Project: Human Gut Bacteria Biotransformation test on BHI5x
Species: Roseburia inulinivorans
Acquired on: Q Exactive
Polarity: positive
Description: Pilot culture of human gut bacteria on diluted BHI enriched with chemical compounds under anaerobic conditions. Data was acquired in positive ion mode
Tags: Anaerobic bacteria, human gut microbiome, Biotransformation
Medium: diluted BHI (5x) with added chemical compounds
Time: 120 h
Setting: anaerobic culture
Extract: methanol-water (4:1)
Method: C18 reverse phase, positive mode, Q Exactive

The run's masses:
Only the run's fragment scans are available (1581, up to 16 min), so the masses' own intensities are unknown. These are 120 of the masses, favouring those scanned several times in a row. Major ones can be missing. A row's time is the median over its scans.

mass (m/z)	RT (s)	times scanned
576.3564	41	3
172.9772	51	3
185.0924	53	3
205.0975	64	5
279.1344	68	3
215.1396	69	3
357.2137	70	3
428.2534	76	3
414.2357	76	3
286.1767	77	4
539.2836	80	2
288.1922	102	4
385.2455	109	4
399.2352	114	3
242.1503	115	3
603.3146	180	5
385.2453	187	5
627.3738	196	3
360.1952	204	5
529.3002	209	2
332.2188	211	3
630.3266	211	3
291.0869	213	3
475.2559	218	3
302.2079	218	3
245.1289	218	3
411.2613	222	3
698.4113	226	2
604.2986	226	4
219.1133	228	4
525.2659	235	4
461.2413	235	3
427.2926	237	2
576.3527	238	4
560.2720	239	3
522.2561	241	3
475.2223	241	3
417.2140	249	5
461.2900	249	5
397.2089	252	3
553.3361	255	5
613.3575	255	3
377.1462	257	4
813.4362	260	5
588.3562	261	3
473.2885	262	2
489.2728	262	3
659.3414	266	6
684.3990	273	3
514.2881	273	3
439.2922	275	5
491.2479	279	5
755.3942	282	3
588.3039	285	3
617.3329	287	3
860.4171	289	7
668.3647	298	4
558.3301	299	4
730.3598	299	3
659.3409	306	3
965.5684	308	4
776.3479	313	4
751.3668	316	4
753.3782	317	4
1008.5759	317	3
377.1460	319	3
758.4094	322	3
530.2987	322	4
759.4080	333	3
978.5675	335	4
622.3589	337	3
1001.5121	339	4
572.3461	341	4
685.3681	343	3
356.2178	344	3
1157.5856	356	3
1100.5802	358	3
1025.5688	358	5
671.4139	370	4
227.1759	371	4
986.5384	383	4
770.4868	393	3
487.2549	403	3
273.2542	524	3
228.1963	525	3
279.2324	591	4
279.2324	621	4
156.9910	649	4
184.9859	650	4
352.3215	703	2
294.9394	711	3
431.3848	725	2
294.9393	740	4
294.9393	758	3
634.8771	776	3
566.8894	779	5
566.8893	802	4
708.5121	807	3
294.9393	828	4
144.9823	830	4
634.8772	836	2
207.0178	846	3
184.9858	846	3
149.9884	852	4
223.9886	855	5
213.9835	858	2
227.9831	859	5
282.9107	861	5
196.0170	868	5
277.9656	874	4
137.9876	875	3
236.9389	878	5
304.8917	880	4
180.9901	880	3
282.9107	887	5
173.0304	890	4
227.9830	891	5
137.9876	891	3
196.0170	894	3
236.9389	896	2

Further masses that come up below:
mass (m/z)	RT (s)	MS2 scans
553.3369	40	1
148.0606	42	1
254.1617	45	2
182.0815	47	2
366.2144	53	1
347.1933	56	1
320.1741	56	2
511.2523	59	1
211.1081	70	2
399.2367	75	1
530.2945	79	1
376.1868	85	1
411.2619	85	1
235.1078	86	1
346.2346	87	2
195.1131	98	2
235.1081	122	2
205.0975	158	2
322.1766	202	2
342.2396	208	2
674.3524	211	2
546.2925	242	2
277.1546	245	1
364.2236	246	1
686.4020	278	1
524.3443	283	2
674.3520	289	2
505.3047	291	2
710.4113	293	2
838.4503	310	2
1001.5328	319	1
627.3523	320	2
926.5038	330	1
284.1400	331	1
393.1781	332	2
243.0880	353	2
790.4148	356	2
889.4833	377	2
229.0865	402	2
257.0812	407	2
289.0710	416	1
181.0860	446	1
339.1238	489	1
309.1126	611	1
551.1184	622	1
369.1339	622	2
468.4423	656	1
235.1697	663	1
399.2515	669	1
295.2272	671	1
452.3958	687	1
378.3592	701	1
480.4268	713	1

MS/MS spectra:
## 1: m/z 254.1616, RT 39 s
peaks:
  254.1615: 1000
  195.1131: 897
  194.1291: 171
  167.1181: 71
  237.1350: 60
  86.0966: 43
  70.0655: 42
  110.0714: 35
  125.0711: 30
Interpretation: [M+H]+ of C11H19N5O2; a weak lead is Verpacamide A, NC(N)=NCCCC1NC(=O)C2CCCN2C1=O or something close to it.
Annotated peaks: 254.1615 precursor; 237.1350 C11H17N4O2+; 195.1131 C10H15N2O2+; 194.1291 C10H16N3O+; 167.1181 C9H15N2O+; 86.0966 C5H12N+; 70.0655 C4H8N+

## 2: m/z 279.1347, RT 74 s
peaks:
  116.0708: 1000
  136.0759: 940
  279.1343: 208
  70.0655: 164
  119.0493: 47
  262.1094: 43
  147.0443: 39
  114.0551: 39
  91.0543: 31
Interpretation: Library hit: tyrosyl-proline; C14H18N2O4; [M+H]+; C1CC(C(=O)O)N(C(=O)C(N)Cc2ccc(O)cc2)C1.
Annotated peaks: 279.1343 precursor; 147.0443 C9H7O2+; 136.0759 C8H10NO+ tyrosine immonium; 119.0493 C8H7O+; 116.0708 C5H10NO2+ (piece *N1CCCC1C(=O)O); 114.0551 C5H8NO2+ (piece *N1CCCC1C(=O)O); 91.0543 C7H7+ benzyl/tropylium; 70.0655 C4H8N+ pyrrolinium (proline/pyrrolidine immonium)

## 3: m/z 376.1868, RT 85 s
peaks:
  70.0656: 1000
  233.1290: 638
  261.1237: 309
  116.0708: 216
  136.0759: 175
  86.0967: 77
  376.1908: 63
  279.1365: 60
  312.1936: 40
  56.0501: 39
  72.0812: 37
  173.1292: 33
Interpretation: [M+H]+ of C19H25N3O5; a weak lead is Pro-Tyr-Pro, O=C(NC(Cc1ccc(O)cc1)C(=O)N1CCCC1C(=O)O)C1CCCN1 or something close to it.
Annotated peaks: 376.1908 precursor; 261.1237 C14H17N2O3+; 233.1290 C13H17N2O2+; 136.0759 C8H10NO+; 116.0708 C5H10NO2+; 86.0967 C5H12N+; 70.0656 C4H8N+

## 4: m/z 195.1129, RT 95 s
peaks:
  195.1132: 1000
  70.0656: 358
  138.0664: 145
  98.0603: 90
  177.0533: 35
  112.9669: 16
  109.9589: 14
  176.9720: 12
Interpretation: [M+H]+ of C10H14N2O2; a weak lead is O=C1C2CCCN2C(=O)C2CCCN12 or something close to it.
Annotated peaks: 195.1132 precursor; 98.0603 C5H8NO+; 70.0656 C4H8N+

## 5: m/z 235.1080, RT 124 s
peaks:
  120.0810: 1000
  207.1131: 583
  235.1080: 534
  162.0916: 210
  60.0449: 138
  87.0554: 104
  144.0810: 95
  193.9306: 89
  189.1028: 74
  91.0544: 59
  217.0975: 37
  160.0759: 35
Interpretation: [M+H]+ of C12H14N2O3; a weak lead is CYCLO(-PHE-SER), O=C1NC(Cc2ccccc2)C(=O)NC1CO or something close to it.
Annotated peaks: 235.1080 precursor; 207.1131 C11H15N2O2+; 189.1028 C11H13N2O+; 162.0916 C10H12NO+; 144.0810 C10H10N+; 120.0810 C8H10N+; 91.0544 C7H7+; 87.0554 C3H7N2O+; 60.0449 C2H6NO+

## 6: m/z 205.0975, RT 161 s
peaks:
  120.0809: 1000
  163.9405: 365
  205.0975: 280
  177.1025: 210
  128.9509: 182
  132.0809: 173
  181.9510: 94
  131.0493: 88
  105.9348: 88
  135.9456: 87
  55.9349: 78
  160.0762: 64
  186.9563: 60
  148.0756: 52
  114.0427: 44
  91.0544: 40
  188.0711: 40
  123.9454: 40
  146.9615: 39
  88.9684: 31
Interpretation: [M+H]+ of C11H12N2O2; a weak lead is O=C1CNC(=O)C(Cc2ccccc2)N1 or something close to it.
Annotated peaks: 205.0975 precursor; 188.0711 C11H10NO2+; 177.1025 C10H13N2O+; 160.0762 C10H10NO+; 148.0756 C9H10NO+; 132.0809 C9H10N+; 131.0493 C9H7O+; 120.0809 C8H10N+; 91.0544 C7H7+

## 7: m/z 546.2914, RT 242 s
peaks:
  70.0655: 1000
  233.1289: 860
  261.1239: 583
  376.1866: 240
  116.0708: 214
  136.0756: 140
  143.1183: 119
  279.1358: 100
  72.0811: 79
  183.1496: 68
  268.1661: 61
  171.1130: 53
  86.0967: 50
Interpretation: [M+H]+ of C27H39N5O7; a weak lead is CC(N)C(=O)NC(C(=O)N1CCCC1C(=O)NC(Cc1ccc(O)cc1)C(=O)N1CCCC1C(=O)O)C(C)C or something close to it.
Annotated peaks: 376.1866 C19H26N3O5+; 268.1661 C13H22N3O3+; 261.1239 C14H17N2O3+; 233.1289 C13H17N2O2+; 183.1496 C10H19N2O+; 171.1130 C8H15N2O2+; 143.1183 C7H15N2O+; 136.0756 C8H10NO+; 116.0708 C5H10NO2+; 86.0967 C5H12N+; 72.0811 C4H10N+; 70.0655 C4H8N+

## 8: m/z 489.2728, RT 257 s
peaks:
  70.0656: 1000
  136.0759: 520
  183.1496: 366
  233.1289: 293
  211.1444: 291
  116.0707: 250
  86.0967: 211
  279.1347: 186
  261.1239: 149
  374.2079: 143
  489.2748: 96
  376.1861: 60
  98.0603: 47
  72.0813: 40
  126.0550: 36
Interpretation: [M+H]+ of C25H36N4O6; a weak lead is CC(C)CC(N)C(=O)N1CCCC1C(=O)NC(Cc1ccc(O)cc1)C(=O)N1CCCC1C(=O)O or something close to it.
Annotated peaks: 489.2748 precursor; 374.2079 C20H28N3O4+; 279.1347 C14H19N2O4+; 261.1239 C14H17N2O3+; 233.1289 C13H17N2O2+; 211.1444 C11H19N2O2+; 183.1496 C10H19N2O+; 136.0759 C8H10NO+; 116.0707 C5H10NO2+; 98.0603 C5H8NO+; 86.0967 C5H12N+; 70.0656 C4H8N+

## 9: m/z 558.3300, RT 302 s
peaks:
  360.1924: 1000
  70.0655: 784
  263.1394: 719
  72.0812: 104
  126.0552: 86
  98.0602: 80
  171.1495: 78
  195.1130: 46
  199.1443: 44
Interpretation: Likely CC(C)C(N)C(=O)NC(C(=O)N1CCCC1C(=O)N1CCCC1C(=O)NC(Cc1ccccc1)C(=O)O)C(C)C or a close isomer (C29H43N5O6, [M+H]+).
Annotated peaks: 360.1924 C19H26N3O4+; 263.1394 C14H19N2O3+; 199.1443 C10H19N2O2+; 195.1130 C10H15N2O2+; 171.1495 C9H19N2O+; 126.0552 C6H8NO2+; 98.0602 C5H8NO+; 72.0812 C4H10N+; 70.0655 C4H8N+

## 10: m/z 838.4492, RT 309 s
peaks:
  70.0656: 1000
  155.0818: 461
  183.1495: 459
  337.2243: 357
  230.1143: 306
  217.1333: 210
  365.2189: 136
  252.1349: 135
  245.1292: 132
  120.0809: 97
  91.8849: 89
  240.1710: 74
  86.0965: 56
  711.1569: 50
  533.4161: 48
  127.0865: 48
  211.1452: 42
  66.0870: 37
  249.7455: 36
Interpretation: [M+H]+ of C41H59N9O10; a weak lead is CCC(C)C(NC(=O)C1CCCN1C(=O)CNC(=O)C1CCCN1C(=O)C(Cc1ccccc1)NC(=O)C1CCCN1)C(=O)N1CCCC1C(=O)NC(CC(N)=O)C(=O)O or something close to it.
Annotated peaks: 365.2189 C18H29N4O4+; 337.2243 C17H29N4O3+; 252.1349 C12H18N3O3+; 245.1292 C14H17N2O2+; 240.1710 C12H22N3O2+; 217.1333 C13H17N2O+; 211.1452 C11H19N2O2+; 183.1495 C10H19N2O+; 155.0818 C7H11N2O2+; 127.0865 C6H11N2O+; 120.0809 C8H10N+; 86.0965 C5H12N+; 70.0656 C4H8N+
Possible structures for C41H59N9O10 [M+H]+ (probability): 0.42 CCC(C)C(NC(=O)C1CCCN1C(=O)CNC(=O)C1CCCN1C(=O)C(Cc1ccccc1)NC(=O)C1CCCN1)C(=O)N1CCCC1C(=O)NC(CC(N)=O)C(=O)O; 0.03 CC(C)CC(NC(=O)C1CCCN1C(=O)CNC(=O)C1CCCN1C(=O)C(Cc1ccccc1)NC(=O)C1CCCN1)C(=O)N1CCCC1C(=O)NC(CC(N)=O)C(=O)O (in silico); 0.55 other

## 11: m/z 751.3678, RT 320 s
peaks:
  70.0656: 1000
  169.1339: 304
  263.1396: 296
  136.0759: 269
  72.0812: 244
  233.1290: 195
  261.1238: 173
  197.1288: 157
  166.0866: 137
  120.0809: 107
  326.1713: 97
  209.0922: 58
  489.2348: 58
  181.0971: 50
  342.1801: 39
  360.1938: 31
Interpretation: [M+H]+ of C38H50N6O10; a weak lead is CC(C)C(NC(=O)C1CCCN1C(=O)C(N)Cc1ccc(O)cc1)C(=O)NC(CCC(=O)O)C(=O)N1CCCC1C(=O)NC(Cc1ccccc1)C(=O)O or something close to it. Class: Carboxylic acids and derivatives.
Annotated peaks: 489.2348 C24H33N4O7+; 326.1713 C15H24N3O5+; 263.1396 C14H19N2O3+; 261.1238 C14H17N2O3+; 233.1290 C13H17N2O2+; 209.0922 C10H13N2O3+; 197.1288 C10H17N2O2+; 181.0971 C9H13N2O2+; 169.1339 C9H17N2O+; 166.0866 C9H12NO2+; 136.0759 C8H10NO+; 120.0809 C8H10N+; 72.0812 C4H10N+; 70.0656 C4H8N+

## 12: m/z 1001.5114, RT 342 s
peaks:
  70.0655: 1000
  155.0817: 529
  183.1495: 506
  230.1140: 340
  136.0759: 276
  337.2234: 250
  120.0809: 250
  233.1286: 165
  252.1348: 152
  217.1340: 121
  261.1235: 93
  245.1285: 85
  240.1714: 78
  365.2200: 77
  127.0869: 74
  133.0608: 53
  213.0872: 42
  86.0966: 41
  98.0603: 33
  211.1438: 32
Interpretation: [M+H]+ of C50H68N10O12; a weak lead is CCC(C)C(NC(=O)C1CCCN1C(=O)CNC(=O)C1CCCN1C(=O)C(Cc1ccccc1)NC(=O)C1CCCN1C(=O)C(N)Cc1ccc(O)cc1)C(=O)N1CCCC1C(=O)NC(CC(N)=O)C(=O)O or something close to it.
Annotated peaks: 261.1235 C14H17N2O3+; 252.1348 C12H18N3O3+; 245.1285 C14H17N2O2+; 240.1714 C12H22N3O2+; 233.1286 C13H17N2O2+; 230.1140 C9H16N3O4+; 217.1340 C13H17N2O+; 213.0872 C9H13N2O4+; 183.1495 C10H19N2O+; 155.0817 C7H11N2O2+; 136.0759 C8H10NO+; 133.0608 C4H9N2O3+; 127.0869 C6H11N2O+; 120.0809 C8H10N+; 86.0966 C5H12N+; 70.0655 C4H8N+
Possible structures for C50H68N10O12 [M+H]+ (probability): 0.41 CCC(C)C(NC(=O)C1CCCN1C(=O)CNC(=O)C1CCCN1C(=O)C(Cc1ccccc1)NC(=O)C1CCCN1C(=O)C(N)Cc1ccc(O)cc1)C(=O)N1CCCC1C(=O)NC(CC(N)=O)C(=O)O; 0.59 other

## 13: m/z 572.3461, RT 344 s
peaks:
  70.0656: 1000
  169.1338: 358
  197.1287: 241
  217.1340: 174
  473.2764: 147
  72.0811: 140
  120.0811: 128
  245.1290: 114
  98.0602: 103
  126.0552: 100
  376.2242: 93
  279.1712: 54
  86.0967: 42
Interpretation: [M+H]+ of C30H45N5O6; a weak lead is CC(C)CC(NC(=O)C(Cc1ccccc1)NC(=O)C1CCCN1C(=O)C1CCCN1C(=O)C(N)C(C)C)C(=O)O or something close to it.
Annotated peaks: 473.2764 C25H37N4O5+; 376.2242 C20H30N3O4+; 279.1712 C15H23N2O3+; 245.1290 C14H17N2O2+; 217.1340 C13H17N2O+; 197.1287 C10H17N2O2+; 169.1338 C9H17N2O+; 126.0552 C6H8NO2+; 120.0811 C8H10N+; 98.0602 C5H8NO+; 86.0967 C5H12N+; 72.0811 C4H10N+; 70.0656 C4H8N+

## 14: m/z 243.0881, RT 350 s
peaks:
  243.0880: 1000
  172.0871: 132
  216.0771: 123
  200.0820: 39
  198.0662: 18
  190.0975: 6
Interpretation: lumichrome, C12H10N4O2, [M+H]+, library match (level 2). SMILES c1(C)cc2nc3c(O)nc(O)nc3nc2cc1C.
Annotated peaks: 243.0880 precursor; 216.0771 C11H10N3O2+; 200.0820 C11H10N3O+; 198.0662 C11H8N3O+; 172.0871 C10H10N3+

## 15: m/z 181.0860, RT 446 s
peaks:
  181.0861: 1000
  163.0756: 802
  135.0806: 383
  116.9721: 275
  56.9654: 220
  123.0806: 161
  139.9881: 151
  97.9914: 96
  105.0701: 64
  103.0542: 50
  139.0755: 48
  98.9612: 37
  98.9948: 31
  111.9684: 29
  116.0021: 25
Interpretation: [M+H]+ of C10H12O3; best candidate, uncertain: 1-acetyl-2,4-dimethoxybenzene, COc1ccc(C(C)=O)c(OC)c1.
Annotated peaks: 181.0861 precursor; 163.0756 C10H11O2+; 139.0755 C8H11O2+; 135.0806 C9H11O+; 123.0806 C8H11O+; 105.0701 C8H9+; 103.0542 C8H7+
Possible structures for C10H12O3 [M+H]+ (probability): 0.63 1-acetyl-2,4-dimethoxybenzene, COc1ccc(C(C)=O)c(OC)c1; 0.09 2',6'-Dimethoxyacetophenone, COc1cccc(OC)c1C(C)=O; 0.07 COc1cc(C)c(C(C)=O)c(O)c1; 0.03 1-(2-hydroxy-6-methoxy-4-methylphenyl)ethan-1-one, COc1cc(C)cc(O)c1C(C)=O; 0.18 other

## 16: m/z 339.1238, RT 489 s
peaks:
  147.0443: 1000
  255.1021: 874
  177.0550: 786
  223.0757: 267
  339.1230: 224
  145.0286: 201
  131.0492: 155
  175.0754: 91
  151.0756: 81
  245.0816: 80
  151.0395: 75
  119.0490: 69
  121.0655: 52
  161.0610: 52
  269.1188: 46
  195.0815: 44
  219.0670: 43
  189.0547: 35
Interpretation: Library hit: Demethoxycurcumin; C20H18O5; [M+H]+; COc1cc(C=CC(=O)CC(=O)C=Cc2ccc(O)cc2)ccc1O.
Annotated peaks: 339.1230 precursor; 255.1021 C16H15O3+; 223.0757 C15H11O2+; 195.0815 C14H11O+; 189.0547 C11H9O3+; 177.0550 C10H9O3+ feruloyl acylium; 175.0754 C11H11O2+; 151.0756 C9H11O2+; 151.0395 C8H7O3+; 147.0443 C9H7O2+ coumaroyl acylium; 145.0286 C9H5O2+; 131.0492 C9H7O+; 121.0655 C8H9O+ (piece *C=Cc1ccc(O)cc1); 119.0490 C8H7O+ (piece *C=Cc1ccc(O)cc1)

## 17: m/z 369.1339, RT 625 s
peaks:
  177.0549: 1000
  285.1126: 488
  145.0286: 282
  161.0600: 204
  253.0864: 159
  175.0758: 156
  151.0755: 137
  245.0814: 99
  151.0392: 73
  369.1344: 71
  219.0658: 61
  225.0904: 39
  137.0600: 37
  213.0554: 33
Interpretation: [M+H]+, C21H20O6, COc1cc(C=CC(=O)CC(=O)C=Cc2ccc(O)c(OC)c2)ccc1O, curcumin [level 2] Could also be COc1ccc(C=CC(=O)CC(=O)C=Cc2cccc(O)c2OC)cc1O.
Annotated peaks: 369.1344 precursor; 285.1126 C17H17O4+; 253.0864 C16H13O3+; 245.0814 C14H13O4+; 225.0904 C15H13O2+; 219.0658 C12H11O4+; 213.0554 C13H9O3+; 177.0549 C10H9O3+; 175.0758 C11H11O2+; 161.0600 C10H9O2+; 151.0755 C9H11O2+; 151.0392 C8H7O3+; 145.0286 C9H5O2+; 137.0600 C8H9O2+

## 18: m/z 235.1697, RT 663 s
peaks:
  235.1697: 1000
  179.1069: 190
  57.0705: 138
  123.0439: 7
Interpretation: Likely 3,5-Ditert-butyl-4-hydroxybenzaldehyde, CC(C)(C)c1cc(C=O)cc(C(C)(C)C)c1O (C15H22O2, [M+H]+).
Annotated peaks: 235.1697 precursor; 179.1069 C11H15O2+ (piece *c1cc(C=O)cc(C(C)(C)C)c1O); 57.0705 C4H9+ (piece *C(C)(C)C)
Possible structures for C15H22O2 [M+H]+ (probability): 0.88 3,5-Ditert-butyl-4-hydroxybenzaldehyde, CC(C)(C)c1cc(C=O)cc(C(C)(C)C)c1O; 0.06 3,5-Di-tert-butylsalicylaldehyde, CC(C)(C)c1cc(C=O)c(O)c(C(C)(C)C)c1; 0.06 other

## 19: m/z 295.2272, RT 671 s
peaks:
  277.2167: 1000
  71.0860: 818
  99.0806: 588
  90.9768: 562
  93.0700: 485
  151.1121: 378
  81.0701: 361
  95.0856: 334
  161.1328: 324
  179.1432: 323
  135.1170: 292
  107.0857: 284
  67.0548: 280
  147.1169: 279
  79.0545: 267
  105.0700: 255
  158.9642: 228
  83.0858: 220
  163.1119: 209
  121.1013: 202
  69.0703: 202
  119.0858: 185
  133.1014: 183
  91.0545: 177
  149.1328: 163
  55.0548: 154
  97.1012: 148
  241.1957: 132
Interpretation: Tentatively the lipid FA 18:3;O (C18H30O3, [M+H]+).
Annotated peaks: 277.2167 C18H29O2+; 241.1957 C18H25+; 179.1432 C12H19O+; 163.1119 C11H15O+; 161.1328 C12H17+; 151.1121 C10H15O+; 149.1328 C11H17+; 147.1169 C11H15+; 135.1170 C10H15+; 133.1014 C10H13+; 121.1013 C9H13+; 119.0858 C9H11+; 107.0857 C8H11+; 105.0700 C8H9+; 99.0806 C6H11O+; 97.1012 C7H13+; 95.0856 C7H11+; 93.0700 C7H9+; 91.0545 C7H7+; 83.0858 C6H11+; 81.0701 C6H9+; 79.0545 C6H7+; 71.0860 C5H11+; 69.0703 C5H9+; 67.0548 C5H7+; 55.0548 C4H7+

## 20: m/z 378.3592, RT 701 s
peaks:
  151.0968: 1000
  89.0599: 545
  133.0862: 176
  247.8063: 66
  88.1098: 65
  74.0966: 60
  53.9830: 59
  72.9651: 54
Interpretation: [M+NH4]+ of C21H44O4; a weak lead is 2-[2-(2-pentadecoxyethoxy)ethoxy]ethanol, CCCCCCCCCCCCCCCOCCOCCOCCO or something close to it. Class: Organooxygen compounds.
Annotated peaks: 151.0968 C6H15O4+

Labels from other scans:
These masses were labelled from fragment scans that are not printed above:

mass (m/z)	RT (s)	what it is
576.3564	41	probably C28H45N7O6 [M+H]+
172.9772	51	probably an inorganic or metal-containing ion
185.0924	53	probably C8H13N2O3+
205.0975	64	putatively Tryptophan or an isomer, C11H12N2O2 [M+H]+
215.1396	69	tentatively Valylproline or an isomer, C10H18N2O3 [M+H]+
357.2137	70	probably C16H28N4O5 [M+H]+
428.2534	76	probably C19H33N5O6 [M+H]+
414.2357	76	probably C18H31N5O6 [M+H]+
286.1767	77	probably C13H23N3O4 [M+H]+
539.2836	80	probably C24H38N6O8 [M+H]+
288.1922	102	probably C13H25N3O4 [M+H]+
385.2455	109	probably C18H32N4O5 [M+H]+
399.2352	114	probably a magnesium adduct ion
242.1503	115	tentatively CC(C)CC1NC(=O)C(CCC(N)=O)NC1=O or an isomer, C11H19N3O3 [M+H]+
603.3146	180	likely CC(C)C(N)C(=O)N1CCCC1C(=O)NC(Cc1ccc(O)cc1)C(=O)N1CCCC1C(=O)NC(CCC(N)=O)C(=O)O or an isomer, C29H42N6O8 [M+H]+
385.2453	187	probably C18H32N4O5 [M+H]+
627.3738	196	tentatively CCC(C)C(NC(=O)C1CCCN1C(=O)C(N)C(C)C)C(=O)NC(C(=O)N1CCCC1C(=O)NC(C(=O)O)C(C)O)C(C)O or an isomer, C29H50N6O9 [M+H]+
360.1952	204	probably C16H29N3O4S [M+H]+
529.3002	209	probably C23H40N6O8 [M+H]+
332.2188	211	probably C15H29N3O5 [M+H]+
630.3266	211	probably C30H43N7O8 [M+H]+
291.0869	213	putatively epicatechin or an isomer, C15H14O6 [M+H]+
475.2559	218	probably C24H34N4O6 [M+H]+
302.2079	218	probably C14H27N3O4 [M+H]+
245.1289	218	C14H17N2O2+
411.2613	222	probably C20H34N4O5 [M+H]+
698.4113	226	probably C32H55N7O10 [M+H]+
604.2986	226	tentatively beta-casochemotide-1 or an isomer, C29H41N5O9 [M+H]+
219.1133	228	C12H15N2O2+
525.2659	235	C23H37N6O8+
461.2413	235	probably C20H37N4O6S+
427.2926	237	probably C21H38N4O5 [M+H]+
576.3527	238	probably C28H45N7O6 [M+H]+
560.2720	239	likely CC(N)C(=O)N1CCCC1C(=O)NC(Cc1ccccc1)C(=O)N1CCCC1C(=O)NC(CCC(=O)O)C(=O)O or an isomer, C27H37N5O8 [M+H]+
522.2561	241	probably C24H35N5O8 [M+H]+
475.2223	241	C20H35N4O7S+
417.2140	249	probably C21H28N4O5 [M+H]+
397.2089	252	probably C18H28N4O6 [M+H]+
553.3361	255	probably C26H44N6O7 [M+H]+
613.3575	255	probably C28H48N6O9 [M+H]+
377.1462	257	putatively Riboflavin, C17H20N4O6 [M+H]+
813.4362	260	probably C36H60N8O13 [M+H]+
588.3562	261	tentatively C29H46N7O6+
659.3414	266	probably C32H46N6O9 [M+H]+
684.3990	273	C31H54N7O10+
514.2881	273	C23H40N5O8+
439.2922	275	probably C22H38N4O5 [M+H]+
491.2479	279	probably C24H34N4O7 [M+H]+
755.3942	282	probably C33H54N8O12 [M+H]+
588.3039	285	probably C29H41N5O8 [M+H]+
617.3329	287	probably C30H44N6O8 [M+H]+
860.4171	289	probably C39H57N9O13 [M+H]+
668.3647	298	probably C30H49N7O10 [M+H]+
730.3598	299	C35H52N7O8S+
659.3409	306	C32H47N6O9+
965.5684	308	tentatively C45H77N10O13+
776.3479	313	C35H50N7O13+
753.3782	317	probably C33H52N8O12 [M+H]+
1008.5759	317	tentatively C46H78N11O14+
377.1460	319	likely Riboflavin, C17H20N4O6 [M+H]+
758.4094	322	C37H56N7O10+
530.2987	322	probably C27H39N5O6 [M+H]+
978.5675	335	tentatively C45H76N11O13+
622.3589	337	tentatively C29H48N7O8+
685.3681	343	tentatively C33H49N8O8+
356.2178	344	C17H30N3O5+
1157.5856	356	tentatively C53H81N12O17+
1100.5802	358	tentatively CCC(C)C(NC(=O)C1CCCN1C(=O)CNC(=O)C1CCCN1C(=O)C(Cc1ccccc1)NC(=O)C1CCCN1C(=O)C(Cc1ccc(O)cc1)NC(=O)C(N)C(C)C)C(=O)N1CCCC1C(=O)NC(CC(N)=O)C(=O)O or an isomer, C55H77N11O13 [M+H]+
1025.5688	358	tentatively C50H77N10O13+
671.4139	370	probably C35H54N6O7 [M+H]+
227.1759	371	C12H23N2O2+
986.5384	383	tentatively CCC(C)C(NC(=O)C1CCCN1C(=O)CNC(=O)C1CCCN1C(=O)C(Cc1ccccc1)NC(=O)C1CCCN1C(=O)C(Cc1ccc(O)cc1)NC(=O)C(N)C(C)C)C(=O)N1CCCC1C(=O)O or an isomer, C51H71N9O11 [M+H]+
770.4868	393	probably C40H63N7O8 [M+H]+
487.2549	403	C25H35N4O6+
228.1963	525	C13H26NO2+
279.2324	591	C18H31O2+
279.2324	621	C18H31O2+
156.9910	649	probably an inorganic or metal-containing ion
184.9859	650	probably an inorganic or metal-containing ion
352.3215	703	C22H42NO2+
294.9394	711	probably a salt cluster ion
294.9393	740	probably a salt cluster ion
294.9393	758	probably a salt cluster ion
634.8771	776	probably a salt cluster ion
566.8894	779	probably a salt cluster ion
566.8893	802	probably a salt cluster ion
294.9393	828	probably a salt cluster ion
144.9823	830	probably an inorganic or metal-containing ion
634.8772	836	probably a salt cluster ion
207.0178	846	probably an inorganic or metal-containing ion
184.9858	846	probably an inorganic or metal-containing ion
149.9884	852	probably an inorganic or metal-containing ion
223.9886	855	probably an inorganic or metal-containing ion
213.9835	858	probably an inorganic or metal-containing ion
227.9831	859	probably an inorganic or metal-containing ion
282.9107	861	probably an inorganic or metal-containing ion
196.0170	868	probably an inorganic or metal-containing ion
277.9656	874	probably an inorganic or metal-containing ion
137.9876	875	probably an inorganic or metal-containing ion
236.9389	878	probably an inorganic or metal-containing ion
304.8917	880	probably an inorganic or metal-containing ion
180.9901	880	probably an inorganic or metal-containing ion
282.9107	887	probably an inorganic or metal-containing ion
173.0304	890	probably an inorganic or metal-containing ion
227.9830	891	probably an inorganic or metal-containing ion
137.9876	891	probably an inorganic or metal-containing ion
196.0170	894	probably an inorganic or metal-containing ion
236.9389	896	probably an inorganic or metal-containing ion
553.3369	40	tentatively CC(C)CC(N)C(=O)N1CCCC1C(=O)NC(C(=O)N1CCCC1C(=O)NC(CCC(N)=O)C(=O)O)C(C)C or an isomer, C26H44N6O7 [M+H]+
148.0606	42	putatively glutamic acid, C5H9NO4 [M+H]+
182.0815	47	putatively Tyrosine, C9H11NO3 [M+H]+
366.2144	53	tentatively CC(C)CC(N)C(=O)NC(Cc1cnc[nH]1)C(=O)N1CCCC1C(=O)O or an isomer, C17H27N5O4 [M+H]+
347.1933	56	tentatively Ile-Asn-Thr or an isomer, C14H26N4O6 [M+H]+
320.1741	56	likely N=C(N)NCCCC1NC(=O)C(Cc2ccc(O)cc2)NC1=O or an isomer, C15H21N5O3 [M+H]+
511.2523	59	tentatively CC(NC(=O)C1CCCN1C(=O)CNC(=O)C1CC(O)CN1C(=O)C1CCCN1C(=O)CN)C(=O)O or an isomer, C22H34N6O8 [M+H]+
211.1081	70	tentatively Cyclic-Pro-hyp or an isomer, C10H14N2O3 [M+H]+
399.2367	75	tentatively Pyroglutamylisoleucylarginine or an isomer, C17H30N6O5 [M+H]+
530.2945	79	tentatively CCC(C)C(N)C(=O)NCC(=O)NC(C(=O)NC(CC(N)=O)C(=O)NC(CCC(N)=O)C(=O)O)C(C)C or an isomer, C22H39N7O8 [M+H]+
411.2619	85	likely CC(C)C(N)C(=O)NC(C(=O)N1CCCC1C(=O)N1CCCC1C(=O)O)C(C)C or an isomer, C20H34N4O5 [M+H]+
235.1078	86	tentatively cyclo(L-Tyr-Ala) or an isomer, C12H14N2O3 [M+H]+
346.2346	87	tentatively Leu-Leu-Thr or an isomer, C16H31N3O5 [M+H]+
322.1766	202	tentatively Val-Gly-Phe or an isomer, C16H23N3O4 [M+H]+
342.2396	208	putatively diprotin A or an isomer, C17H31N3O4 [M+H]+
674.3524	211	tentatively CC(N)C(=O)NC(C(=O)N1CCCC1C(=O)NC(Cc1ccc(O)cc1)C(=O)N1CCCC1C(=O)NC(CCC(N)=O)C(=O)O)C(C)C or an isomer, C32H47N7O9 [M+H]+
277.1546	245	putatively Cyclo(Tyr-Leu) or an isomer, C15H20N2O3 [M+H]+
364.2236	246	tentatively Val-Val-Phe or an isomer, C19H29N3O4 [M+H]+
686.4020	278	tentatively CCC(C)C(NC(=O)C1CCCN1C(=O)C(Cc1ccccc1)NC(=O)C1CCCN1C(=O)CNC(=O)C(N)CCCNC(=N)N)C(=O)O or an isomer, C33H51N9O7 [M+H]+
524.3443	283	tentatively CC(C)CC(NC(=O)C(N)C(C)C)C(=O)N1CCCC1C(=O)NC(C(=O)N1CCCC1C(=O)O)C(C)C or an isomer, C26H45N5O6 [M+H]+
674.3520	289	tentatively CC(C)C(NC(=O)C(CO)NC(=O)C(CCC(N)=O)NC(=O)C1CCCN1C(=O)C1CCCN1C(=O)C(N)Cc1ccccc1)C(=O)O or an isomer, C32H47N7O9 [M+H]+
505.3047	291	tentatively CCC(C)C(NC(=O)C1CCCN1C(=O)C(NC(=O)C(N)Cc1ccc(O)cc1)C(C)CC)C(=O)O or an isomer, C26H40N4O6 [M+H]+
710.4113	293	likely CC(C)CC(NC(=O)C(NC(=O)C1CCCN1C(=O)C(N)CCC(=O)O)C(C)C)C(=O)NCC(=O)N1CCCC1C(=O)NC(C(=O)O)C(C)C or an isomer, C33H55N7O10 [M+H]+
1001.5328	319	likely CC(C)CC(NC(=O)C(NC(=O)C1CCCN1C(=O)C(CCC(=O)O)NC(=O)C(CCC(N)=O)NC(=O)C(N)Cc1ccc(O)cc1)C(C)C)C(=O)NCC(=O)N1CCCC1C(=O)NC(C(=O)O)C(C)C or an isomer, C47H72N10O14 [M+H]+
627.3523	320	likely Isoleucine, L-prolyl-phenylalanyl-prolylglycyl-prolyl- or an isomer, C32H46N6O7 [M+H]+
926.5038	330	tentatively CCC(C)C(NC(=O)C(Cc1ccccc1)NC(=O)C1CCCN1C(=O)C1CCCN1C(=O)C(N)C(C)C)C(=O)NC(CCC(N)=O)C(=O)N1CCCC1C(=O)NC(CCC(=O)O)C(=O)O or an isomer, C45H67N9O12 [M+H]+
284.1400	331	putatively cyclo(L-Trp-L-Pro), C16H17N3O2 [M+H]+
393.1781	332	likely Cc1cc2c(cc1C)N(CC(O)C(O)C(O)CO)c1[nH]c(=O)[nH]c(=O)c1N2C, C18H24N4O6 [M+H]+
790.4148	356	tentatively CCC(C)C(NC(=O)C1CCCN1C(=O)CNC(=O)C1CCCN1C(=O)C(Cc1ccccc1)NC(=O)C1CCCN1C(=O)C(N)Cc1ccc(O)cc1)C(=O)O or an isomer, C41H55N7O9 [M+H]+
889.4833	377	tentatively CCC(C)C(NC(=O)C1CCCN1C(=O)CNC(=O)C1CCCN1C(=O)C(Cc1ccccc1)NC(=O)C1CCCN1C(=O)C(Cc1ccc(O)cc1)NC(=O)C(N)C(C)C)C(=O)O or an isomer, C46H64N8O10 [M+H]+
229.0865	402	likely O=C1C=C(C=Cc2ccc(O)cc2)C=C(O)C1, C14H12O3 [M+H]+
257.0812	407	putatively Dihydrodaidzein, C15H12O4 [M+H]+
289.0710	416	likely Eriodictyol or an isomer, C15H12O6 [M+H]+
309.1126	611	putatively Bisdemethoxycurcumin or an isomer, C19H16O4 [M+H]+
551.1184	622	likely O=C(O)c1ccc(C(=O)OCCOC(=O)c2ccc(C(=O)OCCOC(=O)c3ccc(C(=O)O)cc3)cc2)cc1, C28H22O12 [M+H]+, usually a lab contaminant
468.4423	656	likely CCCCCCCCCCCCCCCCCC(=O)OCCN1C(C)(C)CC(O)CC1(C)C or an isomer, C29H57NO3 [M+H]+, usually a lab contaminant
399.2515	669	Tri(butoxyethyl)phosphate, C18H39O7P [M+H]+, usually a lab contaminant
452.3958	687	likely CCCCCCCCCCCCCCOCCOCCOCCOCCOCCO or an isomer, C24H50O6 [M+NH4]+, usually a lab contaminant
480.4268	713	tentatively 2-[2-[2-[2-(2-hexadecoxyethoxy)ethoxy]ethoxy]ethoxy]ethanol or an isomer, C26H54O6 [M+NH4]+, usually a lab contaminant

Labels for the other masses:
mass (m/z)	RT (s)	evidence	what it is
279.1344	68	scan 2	putatively tyrosyl-proline, C14H18N2O4 [M+H]+
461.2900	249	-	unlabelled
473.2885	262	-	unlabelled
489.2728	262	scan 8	tentatively CC(C)CC(N)C(=O)N1CCCC1C(=O)NC(Cc1ccc(O)cc1)C(=O)N1CCCC1C(=O)O or an isomer, C25H36N4O6 [M+H]+
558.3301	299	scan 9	likely CC(C)C(N)C(=O)NC(C(=O)N1CCCC1C(=O)N1CCCC1C(=O)NC(Cc1ccccc1)C(=O)O)C(C)C or an isomer, C29H43N5O6 [M+H]+
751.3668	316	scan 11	tentatively CC(C)C(NC(=O)C1CCCN1C(=O)C(N)Cc1ccc(O)cc1)C(=O)NC(CCC(=O)O)C(=O)N1CCCC1C(=O)NC(Cc1ccccc1)C(=O)O or an isomer, C38H50N6O10 [M+H]+
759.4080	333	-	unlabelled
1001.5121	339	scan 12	tentatively CCC(C)C(NC(=O)C1CCCN1C(=O)CNC(=O)C1CCCN1C(=O)C(Cc1ccccc1)NC(=O)C1CCCN1C(=O)C(N)Cc1ccc(O)cc1)C(=O)N1CCCC1C(=O)NC(CC(N)=O)C(=O)O or an isomer, C50H68N10O12 [M+H]+
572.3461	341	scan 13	tentatively CC(C)CC(NC(=O)C(Cc1ccccc1)NC(=O)C1CCCN1C(=O)C1CCCN1C(=O)C(N)C(C)C)C(=O)O or an isomer, C30H45N5O6 [M+H]+
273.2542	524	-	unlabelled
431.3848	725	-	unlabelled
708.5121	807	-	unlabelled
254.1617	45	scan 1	tentatively Verpacamide A or an isomer, C11H19N5O2 [M+H]+
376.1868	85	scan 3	tentatively Pro-Tyr-Pro or an isomer, C19H25N3O5 [M+H]+
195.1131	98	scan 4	tentatively O=C1C2CCCN2C(=O)C2CCCN12 or an isomer, C10H14N2O2 [M+H]+
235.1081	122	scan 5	tentatively CYCLO(-PHE-SER) or an isomer, C12H14N2O3 [M+H]+
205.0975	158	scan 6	tentatively O=C1CNC(=O)C(Cc2ccccc2)N1 or an isomer, C11H12N2O2 [M+H]+
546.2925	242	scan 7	tentatively CC(N)C(=O)NC(C(=O)N1CCCC1C(=O)NC(Cc1ccc(O)cc1)C(=O)N1CCCC1C(=O)O)C(C)C or an isomer, C27H39N5O7 [M+H]+
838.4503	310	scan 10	tentatively CCC(C)C(NC(=O)C1CCCN1C(=O)CNC(=O)C1CCCN1C(=O)C(Cc1ccccc1)NC(=O)C1CCCN1)C(=O)N1CCCC1C(=O)NC(CC(N)=O)C(=O)O or an isomer, C41H59N9O10 [M+H]+
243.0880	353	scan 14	putatively lumichrome, C12H10N4O2 [M+H]+
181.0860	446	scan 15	tentatively 1-acetyl-2,4-dimethoxybenzene, C10H12O3 [M+H]+
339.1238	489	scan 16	putatively Demethoxycurcumin, C20H18O5 [M+H]+
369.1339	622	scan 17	putatively curcumin or an isomer, C21H20O6 [M+H]+
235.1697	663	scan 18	likely 3,5-Ditert-butyl-4-hydroxybenzaldehyde, C15H22O2 [M+H]+, usually a lab contaminant
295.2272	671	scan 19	tentatively FA 18:3;O, C18H30O3 [M+H]+
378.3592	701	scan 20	tentatively 2-[2-(2-pentadecoxyethoxy)ethoxy]ethanol or an isomer, C21H44O4 [M+NH4]+, usually a lab contaminant

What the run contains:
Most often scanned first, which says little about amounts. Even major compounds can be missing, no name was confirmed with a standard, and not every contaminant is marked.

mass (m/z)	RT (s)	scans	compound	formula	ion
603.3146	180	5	likely CC(C)C(N)C(=O)N1CCCC1C(=O)NC(Cc1ccc(O)cc1)C(=O)N1CCCC1C(=O)NC(CCC(N)=O)C(=O)O or an isomer	C29H42N6O8	[M+H]+
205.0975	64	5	putatively Tryptophan or an isomer	C11H12N2O2	[M+H]+
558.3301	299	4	likely CC(C)C(N)C(=O)NC(C(=O)N1CCCC1C(=O)N1CCCC1C(=O)NC(Cc1ccccc1)C(=O)O)C(C)C or an isomer	C29H43N5O6	[M+H]+
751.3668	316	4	tentatively CC(C)C(NC(=O)C1CCCN1C(=O)C(N)Cc1ccc(O)cc1)C(=O)NC(CCC(=O)O)C(=O)N1CCCC1C(=O)NC(Cc1ccccc1)C(=O)O or an isomer	C38H50N6O10	[M+H]+
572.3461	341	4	tentatively CC(C)CC(NC(=O)C(Cc1ccccc1)NC(=O)C1CCCN1C(=O)C1CCCN1C(=O)C(N)C(C)C)C(=O)O or an isomer	C30H45N5O6	[M+H]+
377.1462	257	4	putatively Riboflavin	C17H20N4O6	[M+H]+
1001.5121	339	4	tentatively CCC(C)C(NC(=O)C1CCCN1C(=O)CNC(=O)C1CCCN1C(=O)C(Cc1ccccc1)NC(=O)C1CCCN1C(=O)C(N)Cc1ccc(O)cc1)C(=O)N1CCCC1C(=O)NC(CC(N)=O)C(=O)O or an isomer	C50H68N10O12	[M+H]+
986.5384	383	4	tentatively CCC(C)C(NC(=O)C1CCCN1C(=O)CNC(=O)C1CCCN1C(=O)C(Cc1ccccc1)NC(=O)C1CCCN1C(=O)C(Cc1ccc(O)cc1)NC(=O)C(N)C(C)C)C(=O)N1CCCC1C(=O)O or an isomer	C51H71N9O11	[M+H]+
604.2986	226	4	tentatively beta-casochemotide-1 or an isomer	C29H41N5O9	[M+H]+
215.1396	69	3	tentatively Valylproline or an isomer	C10H18N2O3	[M+H]+
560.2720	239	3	likely CC(N)C(=O)N1CCCC1C(=O)NC(Cc1ccccc1)C(=O)N1CCCC1C(=O)NC(CCC(=O)O)C(=O)O or an isomer	C27H37N5O8	[M+H]+
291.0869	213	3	putatively epicatechin or an isomer	C15H14O6	[M+H]+
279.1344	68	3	putatively tyrosyl-proline	C14H18N2O4	[M+H]+
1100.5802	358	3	tentatively CCC(C)C(NC(=O)C1CCCN1C(=O)CNC(=O)C1CCCN1C(=O)C(Cc1ccccc1)NC(=O)C1CCCN1C(=O)C(Cc1ccc(O)cc1)NC(=O)C(N)C(C)C)C(=O)N1CCCC1C(=O)NC(CC(N)=O)C(=O)O or an isomer	C55H77N11O13	[M+H]+
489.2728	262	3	tentatively CC(C)CC(N)C(=O)N1CCCC1C(=O)NC(Cc1ccc(O)cc1)C(=O)N1CCCC1C(=O)O or an isomer	C25H36N4O6	[M+H]+
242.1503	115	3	tentatively CC(C)CC1NC(=O)C(CCC(N)=O)NC1=O or an isomer	C11H19N3O3	[M+H]+
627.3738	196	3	tentatively CCC(C)C(NC(=O)C1CCCN1C(=O)C(N)C(C)C)C(=O)NC(C(=O)N1CCCC1C(=O)NC(C(=O)O)C(C)O)C(C)O or an isomer	C29H50N6O9	[M+H]+
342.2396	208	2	putatively diprotin A or an isomer	C17H31N3O4	[M+H]+
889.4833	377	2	tentatively CCC(C)C(NC(=O)C1CCCN1C(=O)CNC(=O)C1CCCN1C(=O)C(Cc1ccccc1)NC(=O)C1CCCN1C(=O)C(Cc1ccc(O)cc1)NC(=O)C(N)C(C)C)C(=O)O or an isomer	C46H64N8O10	[M+H]+
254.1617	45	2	tentatively Verpacamide A or an isomer	C11H19N5O2	[M+H]+
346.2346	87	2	tentatively Leu-Leu-Thr or an isomer	C16H31N3O5	[M+H]+
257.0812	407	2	putatively Dihydrodaidzein	C15H12O4	[M+H]+
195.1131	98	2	tentatively O=C1C2CCCN2C(=O)C2CCCN12 or an isomer	C10H14N2O2	[M+H]+
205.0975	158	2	tentatively O=C1CNC(=O)C(Cc2ccccc2)N1 or an isomer	C11H12N2O2	[M+H]+
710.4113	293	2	likely CC(C)CC(NC(=O)C(NC(=O)C1CCCN1C(=O)C(N)CCC(=O)O)C(C)C)C(=O)NCC(=O)N1CCCC1C(=O)NC(C(=O)O)C(C)C or an isomer	C33H55N7O10	[M+H]+
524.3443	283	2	tentatively CC(C)CC(NC(=O)C(N)C(C)C)C(=O)N1CCCC1C(=O)NC(C(=O)N1CCCC1C(=O)O)C(C)C or an isomer	C26H45N5O6	[M+H]+
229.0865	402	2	likely O=C1C=C(C=Cc2ccc(O)cc2)C=C(O)C1	C14H12O3	[M+H]+
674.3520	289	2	tentatively CC(C)C(NC(=O)C(CO)NC(=O)C(CCC(N)=O)NC(=O)C1CCCN1C(=O)C1CCCN1C(=O)C(N)Cc1ccccc1)C(=O)O or an isomer	C32H47N7O9	[M+H]+
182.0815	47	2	putatively Tyrosine	C9H11NO3	[M+H]+
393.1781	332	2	likely Cc1cc2c(cc1C)N(CC(O)C(O)C(O)CO)c1[nH]c(=O)[nH]c(=O)c1N2C	C18H24N4O6	[M+H]+
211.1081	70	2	tentatively Cyclic-Pro-hyp or an isomer	C10H14N2O3	[M+H]+
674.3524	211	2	tentatively CC(N)C(=O)NC(C(=O)N1CCCC1C(=O)NC(Cc1ccc(O)cc1)C(=O)N1CCCC1C(=O)NC(CCC(N)=O)C(=O)O)C(C)C or an isomer	C32H47N7O9	[M+H]+
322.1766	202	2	tentatively Val-Gly-Phe or an isomer	C16H23N3O4	[M+H]+
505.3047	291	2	tentatively CCC(C)C(NC(=O)C1CCCN1C(=O)C(NC(=O)C(N)Cc1ccc(O)cc1)C(C)CC)C(=O)O or an isomer	C26H40N4O6	[M+H]+
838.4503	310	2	tentatively CCC(C)C(NC(=O)C1CCCN1C(=O)CNC(=O)C1CCCN1C(=O)C(Cc1ccccc1)NC(=O)C1CCCN1)C(=O)N1CCCC1C(=O)NC(CC(N)=O)C(=O)O or an isomer	C41H59N9O10	[M+H]+
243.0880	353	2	putatively lumichrome	C12H10N4O2	[M+H]+
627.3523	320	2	likely Isoleucine, L-prolyl-phenylalanyl-prolylglycyl-prolyl- or an isomer	C32H46N6O7	[M+H]+
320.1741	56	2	likely N=C(N)NCCCC1NC(=O)C(Cc2ccc(O)cc2)NC1=O or an isomer	C15H21N5O3	[M+H]+
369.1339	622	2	putatively curcumin or an isomer	C21H20O6	[M+H]+
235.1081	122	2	tentatively CYCLO(-PHE-SER) or an isomer	C12H14N2O3	[M+H]+
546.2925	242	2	tentatively CC(N)C(=O)NC(C(=O)N1CCCC1C(=O)NC(Cc1ccc(O)cc1)C(=O)N1CCCC1C(=O)O)C(C)C or an isomer	C27H39N5O7	[M+H]+
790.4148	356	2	tentatively CCC(C)C(NC(=O)C1CCCN1C(=O)CNC(=O)C1CCCN1C(=O)C(Cc1ccccc1)NC(=O)C1CCCN1C(=O)C(N)Cc1ccc(O)cc1)C(=O)O or an isomer	C41H55N7O9	[M+H]+
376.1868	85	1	tentatively Pro-Tyr-Pro or an isomer	C19H25N3O5	[M+H]+
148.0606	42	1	putatively glutamic acid	C5H9NO4	[M+H]+
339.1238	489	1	putatively Demethoxycurcumin	C20H18O5	[M+H]+
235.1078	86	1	tentatively cyclo(L-Tyr-Ala) or an isomer	C12H14N2O3	[M+H]+
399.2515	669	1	Tri(butoxyethyl)phosphate, usually a lab contaminant	C18H39O7P	[M+H]+
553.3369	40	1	tentatively CC(C)CC(N)C(=O)N1CCCC1C(=O)NC(C(=O)N1CCCC1C(=O)NC(CCC(N)=O)C(=O)O)C(C)C or an isomer	C26H44N6O7	[M+H]+
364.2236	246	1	tentatively Val-Val-Phe or an isomer	C19H29N3O4	[M+H]+
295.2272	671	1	tentatively FA 18:3;O	C18H30O3	[M+H]+
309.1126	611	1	putatively Bisdemethoxycurcumin or an isomer	C19H16O4	[M+H]+
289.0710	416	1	likely Eriodictyol or an isomer	C15H12O6	[M+H]+
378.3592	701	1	tentatively 2-[2-(2-pentadecoxyethoxy)ethoxy]ethanol or an isomer, usually a lab contaminant	C21H44O4	[M+NH4]+
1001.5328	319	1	likely CC(C)CC(NC(=O)C(NC(=O)C1CCCN1C(=O)C(CCC(=O)O)NC(=O)C(CCC(N)=O)NC(=O)C(N)Cc1ccc(O)cc1)C(C)C)C(=O)NCC(=O)N1CCCC1C(=O)NC(C(=O)O)C(C)C or an isomer	C47H72N10O14	[M+H]+
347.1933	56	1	tentatively Ile-Asn-Thr or an isomer	C14H26N4O6	[M+H]+
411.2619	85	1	likely CC(C)C(N)C(=O)NC(C(=O)N1CCCC1C(=O)N1CCCC1C(=O)O)C(C)C or an isomer	C20H34N4O5	[M+H]+
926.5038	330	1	tentatively CCC(C)C(NC(=O)C(Cc1ccccc1)NC(=O)C1CCCN1C(=O)C1CCCN1C(=O)C(N)C(C)C)C(=O)NC(CCC(N)=O)C(=O)N1CCCC1C(=O)NC(CCC(=O)O)C(=O)O or an isomer	C45H67N9O12	[M+H]+
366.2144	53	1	tentatively CC(C)CC(N)C(=O)NC(Cc1cnc[nH]1)C(=O)N1CCCC1C(=O)O or an isomer	C17H27N5O4	[M+H]+
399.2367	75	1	tentatively Pyroglutamylisoleucylarginine or an isomer	C17H30N6O5	[M+H]+
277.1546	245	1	putatively Cyclo(Tyr-Leu) or an isomer	C15H20N2O3	[M+H]+
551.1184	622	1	likely O=C(O)c1ccc(C(=O)OCCOC(=O)c2ccc(C(=O)OCCOC(=O)c3ccc(C(=O)O)cc3)cc2)cc1, usually a lab contaminant	C28H22O12	[M+H]+
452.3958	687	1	likely CCCCCCCCCCCCCCOCCOCCOCCOCCOCCO or an isomer, usually a lab contaminant	C24H50O6	[M+NH4]+
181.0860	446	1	tentatively 1-acetyl-2,4-dimethoxybenzene	C10H12O3	[M+H]+
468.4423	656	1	likely CCCCCCCCCCCCCCCCCC(=O)OCCN1C(C)(C)CC(O)CC1(C)C or an isomer, usually a lab contaminant	C29H57NO3	[M+H]+
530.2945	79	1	tentatively CCC(C)C(N)C(=O)NCC(=O)NC(C(=O)NC(CC(N)=O)C(=O)NC(CCC(N)=O)C(=O)O)C(C)C or an isomer	C22H39N7O8	[M+H]+
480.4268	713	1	tentatively 2-[2-[2-[2-(2-hexadecoxyethoxy)ethoxy]ethoxy]ethoxy]ethanol or an isomer, usually a lab contaminant	C26H54O6	[M+NH4]+
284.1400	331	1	putatively cyclo(L-Trp-L-Pro)	C16H17N3O2	[M+H]+
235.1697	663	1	likely 3,5-Ditert-butyl-4-hydroxybenzaldehyde, usually a lab contaminant	C15H22O2	[M+H]+
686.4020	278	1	tentatively CCC(C)C(NC(=O)C1CCCN1C(=O)C(Cc1ccccc1)NC(=O)C1CCCN1C(=O)CNC(=O)C(N)CCCNC(=N)N)C(=O)O or an isomer	C33H51N9O7	[M+H]+
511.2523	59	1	tentatively CC(NC(=O)C1CCCN1C(=O)CNC(=O)C1CC(O)CN1C(=O)C1CCCN1C(=O)CN)C(=O)O or an isomer	C22H34N6O8	[M+H]+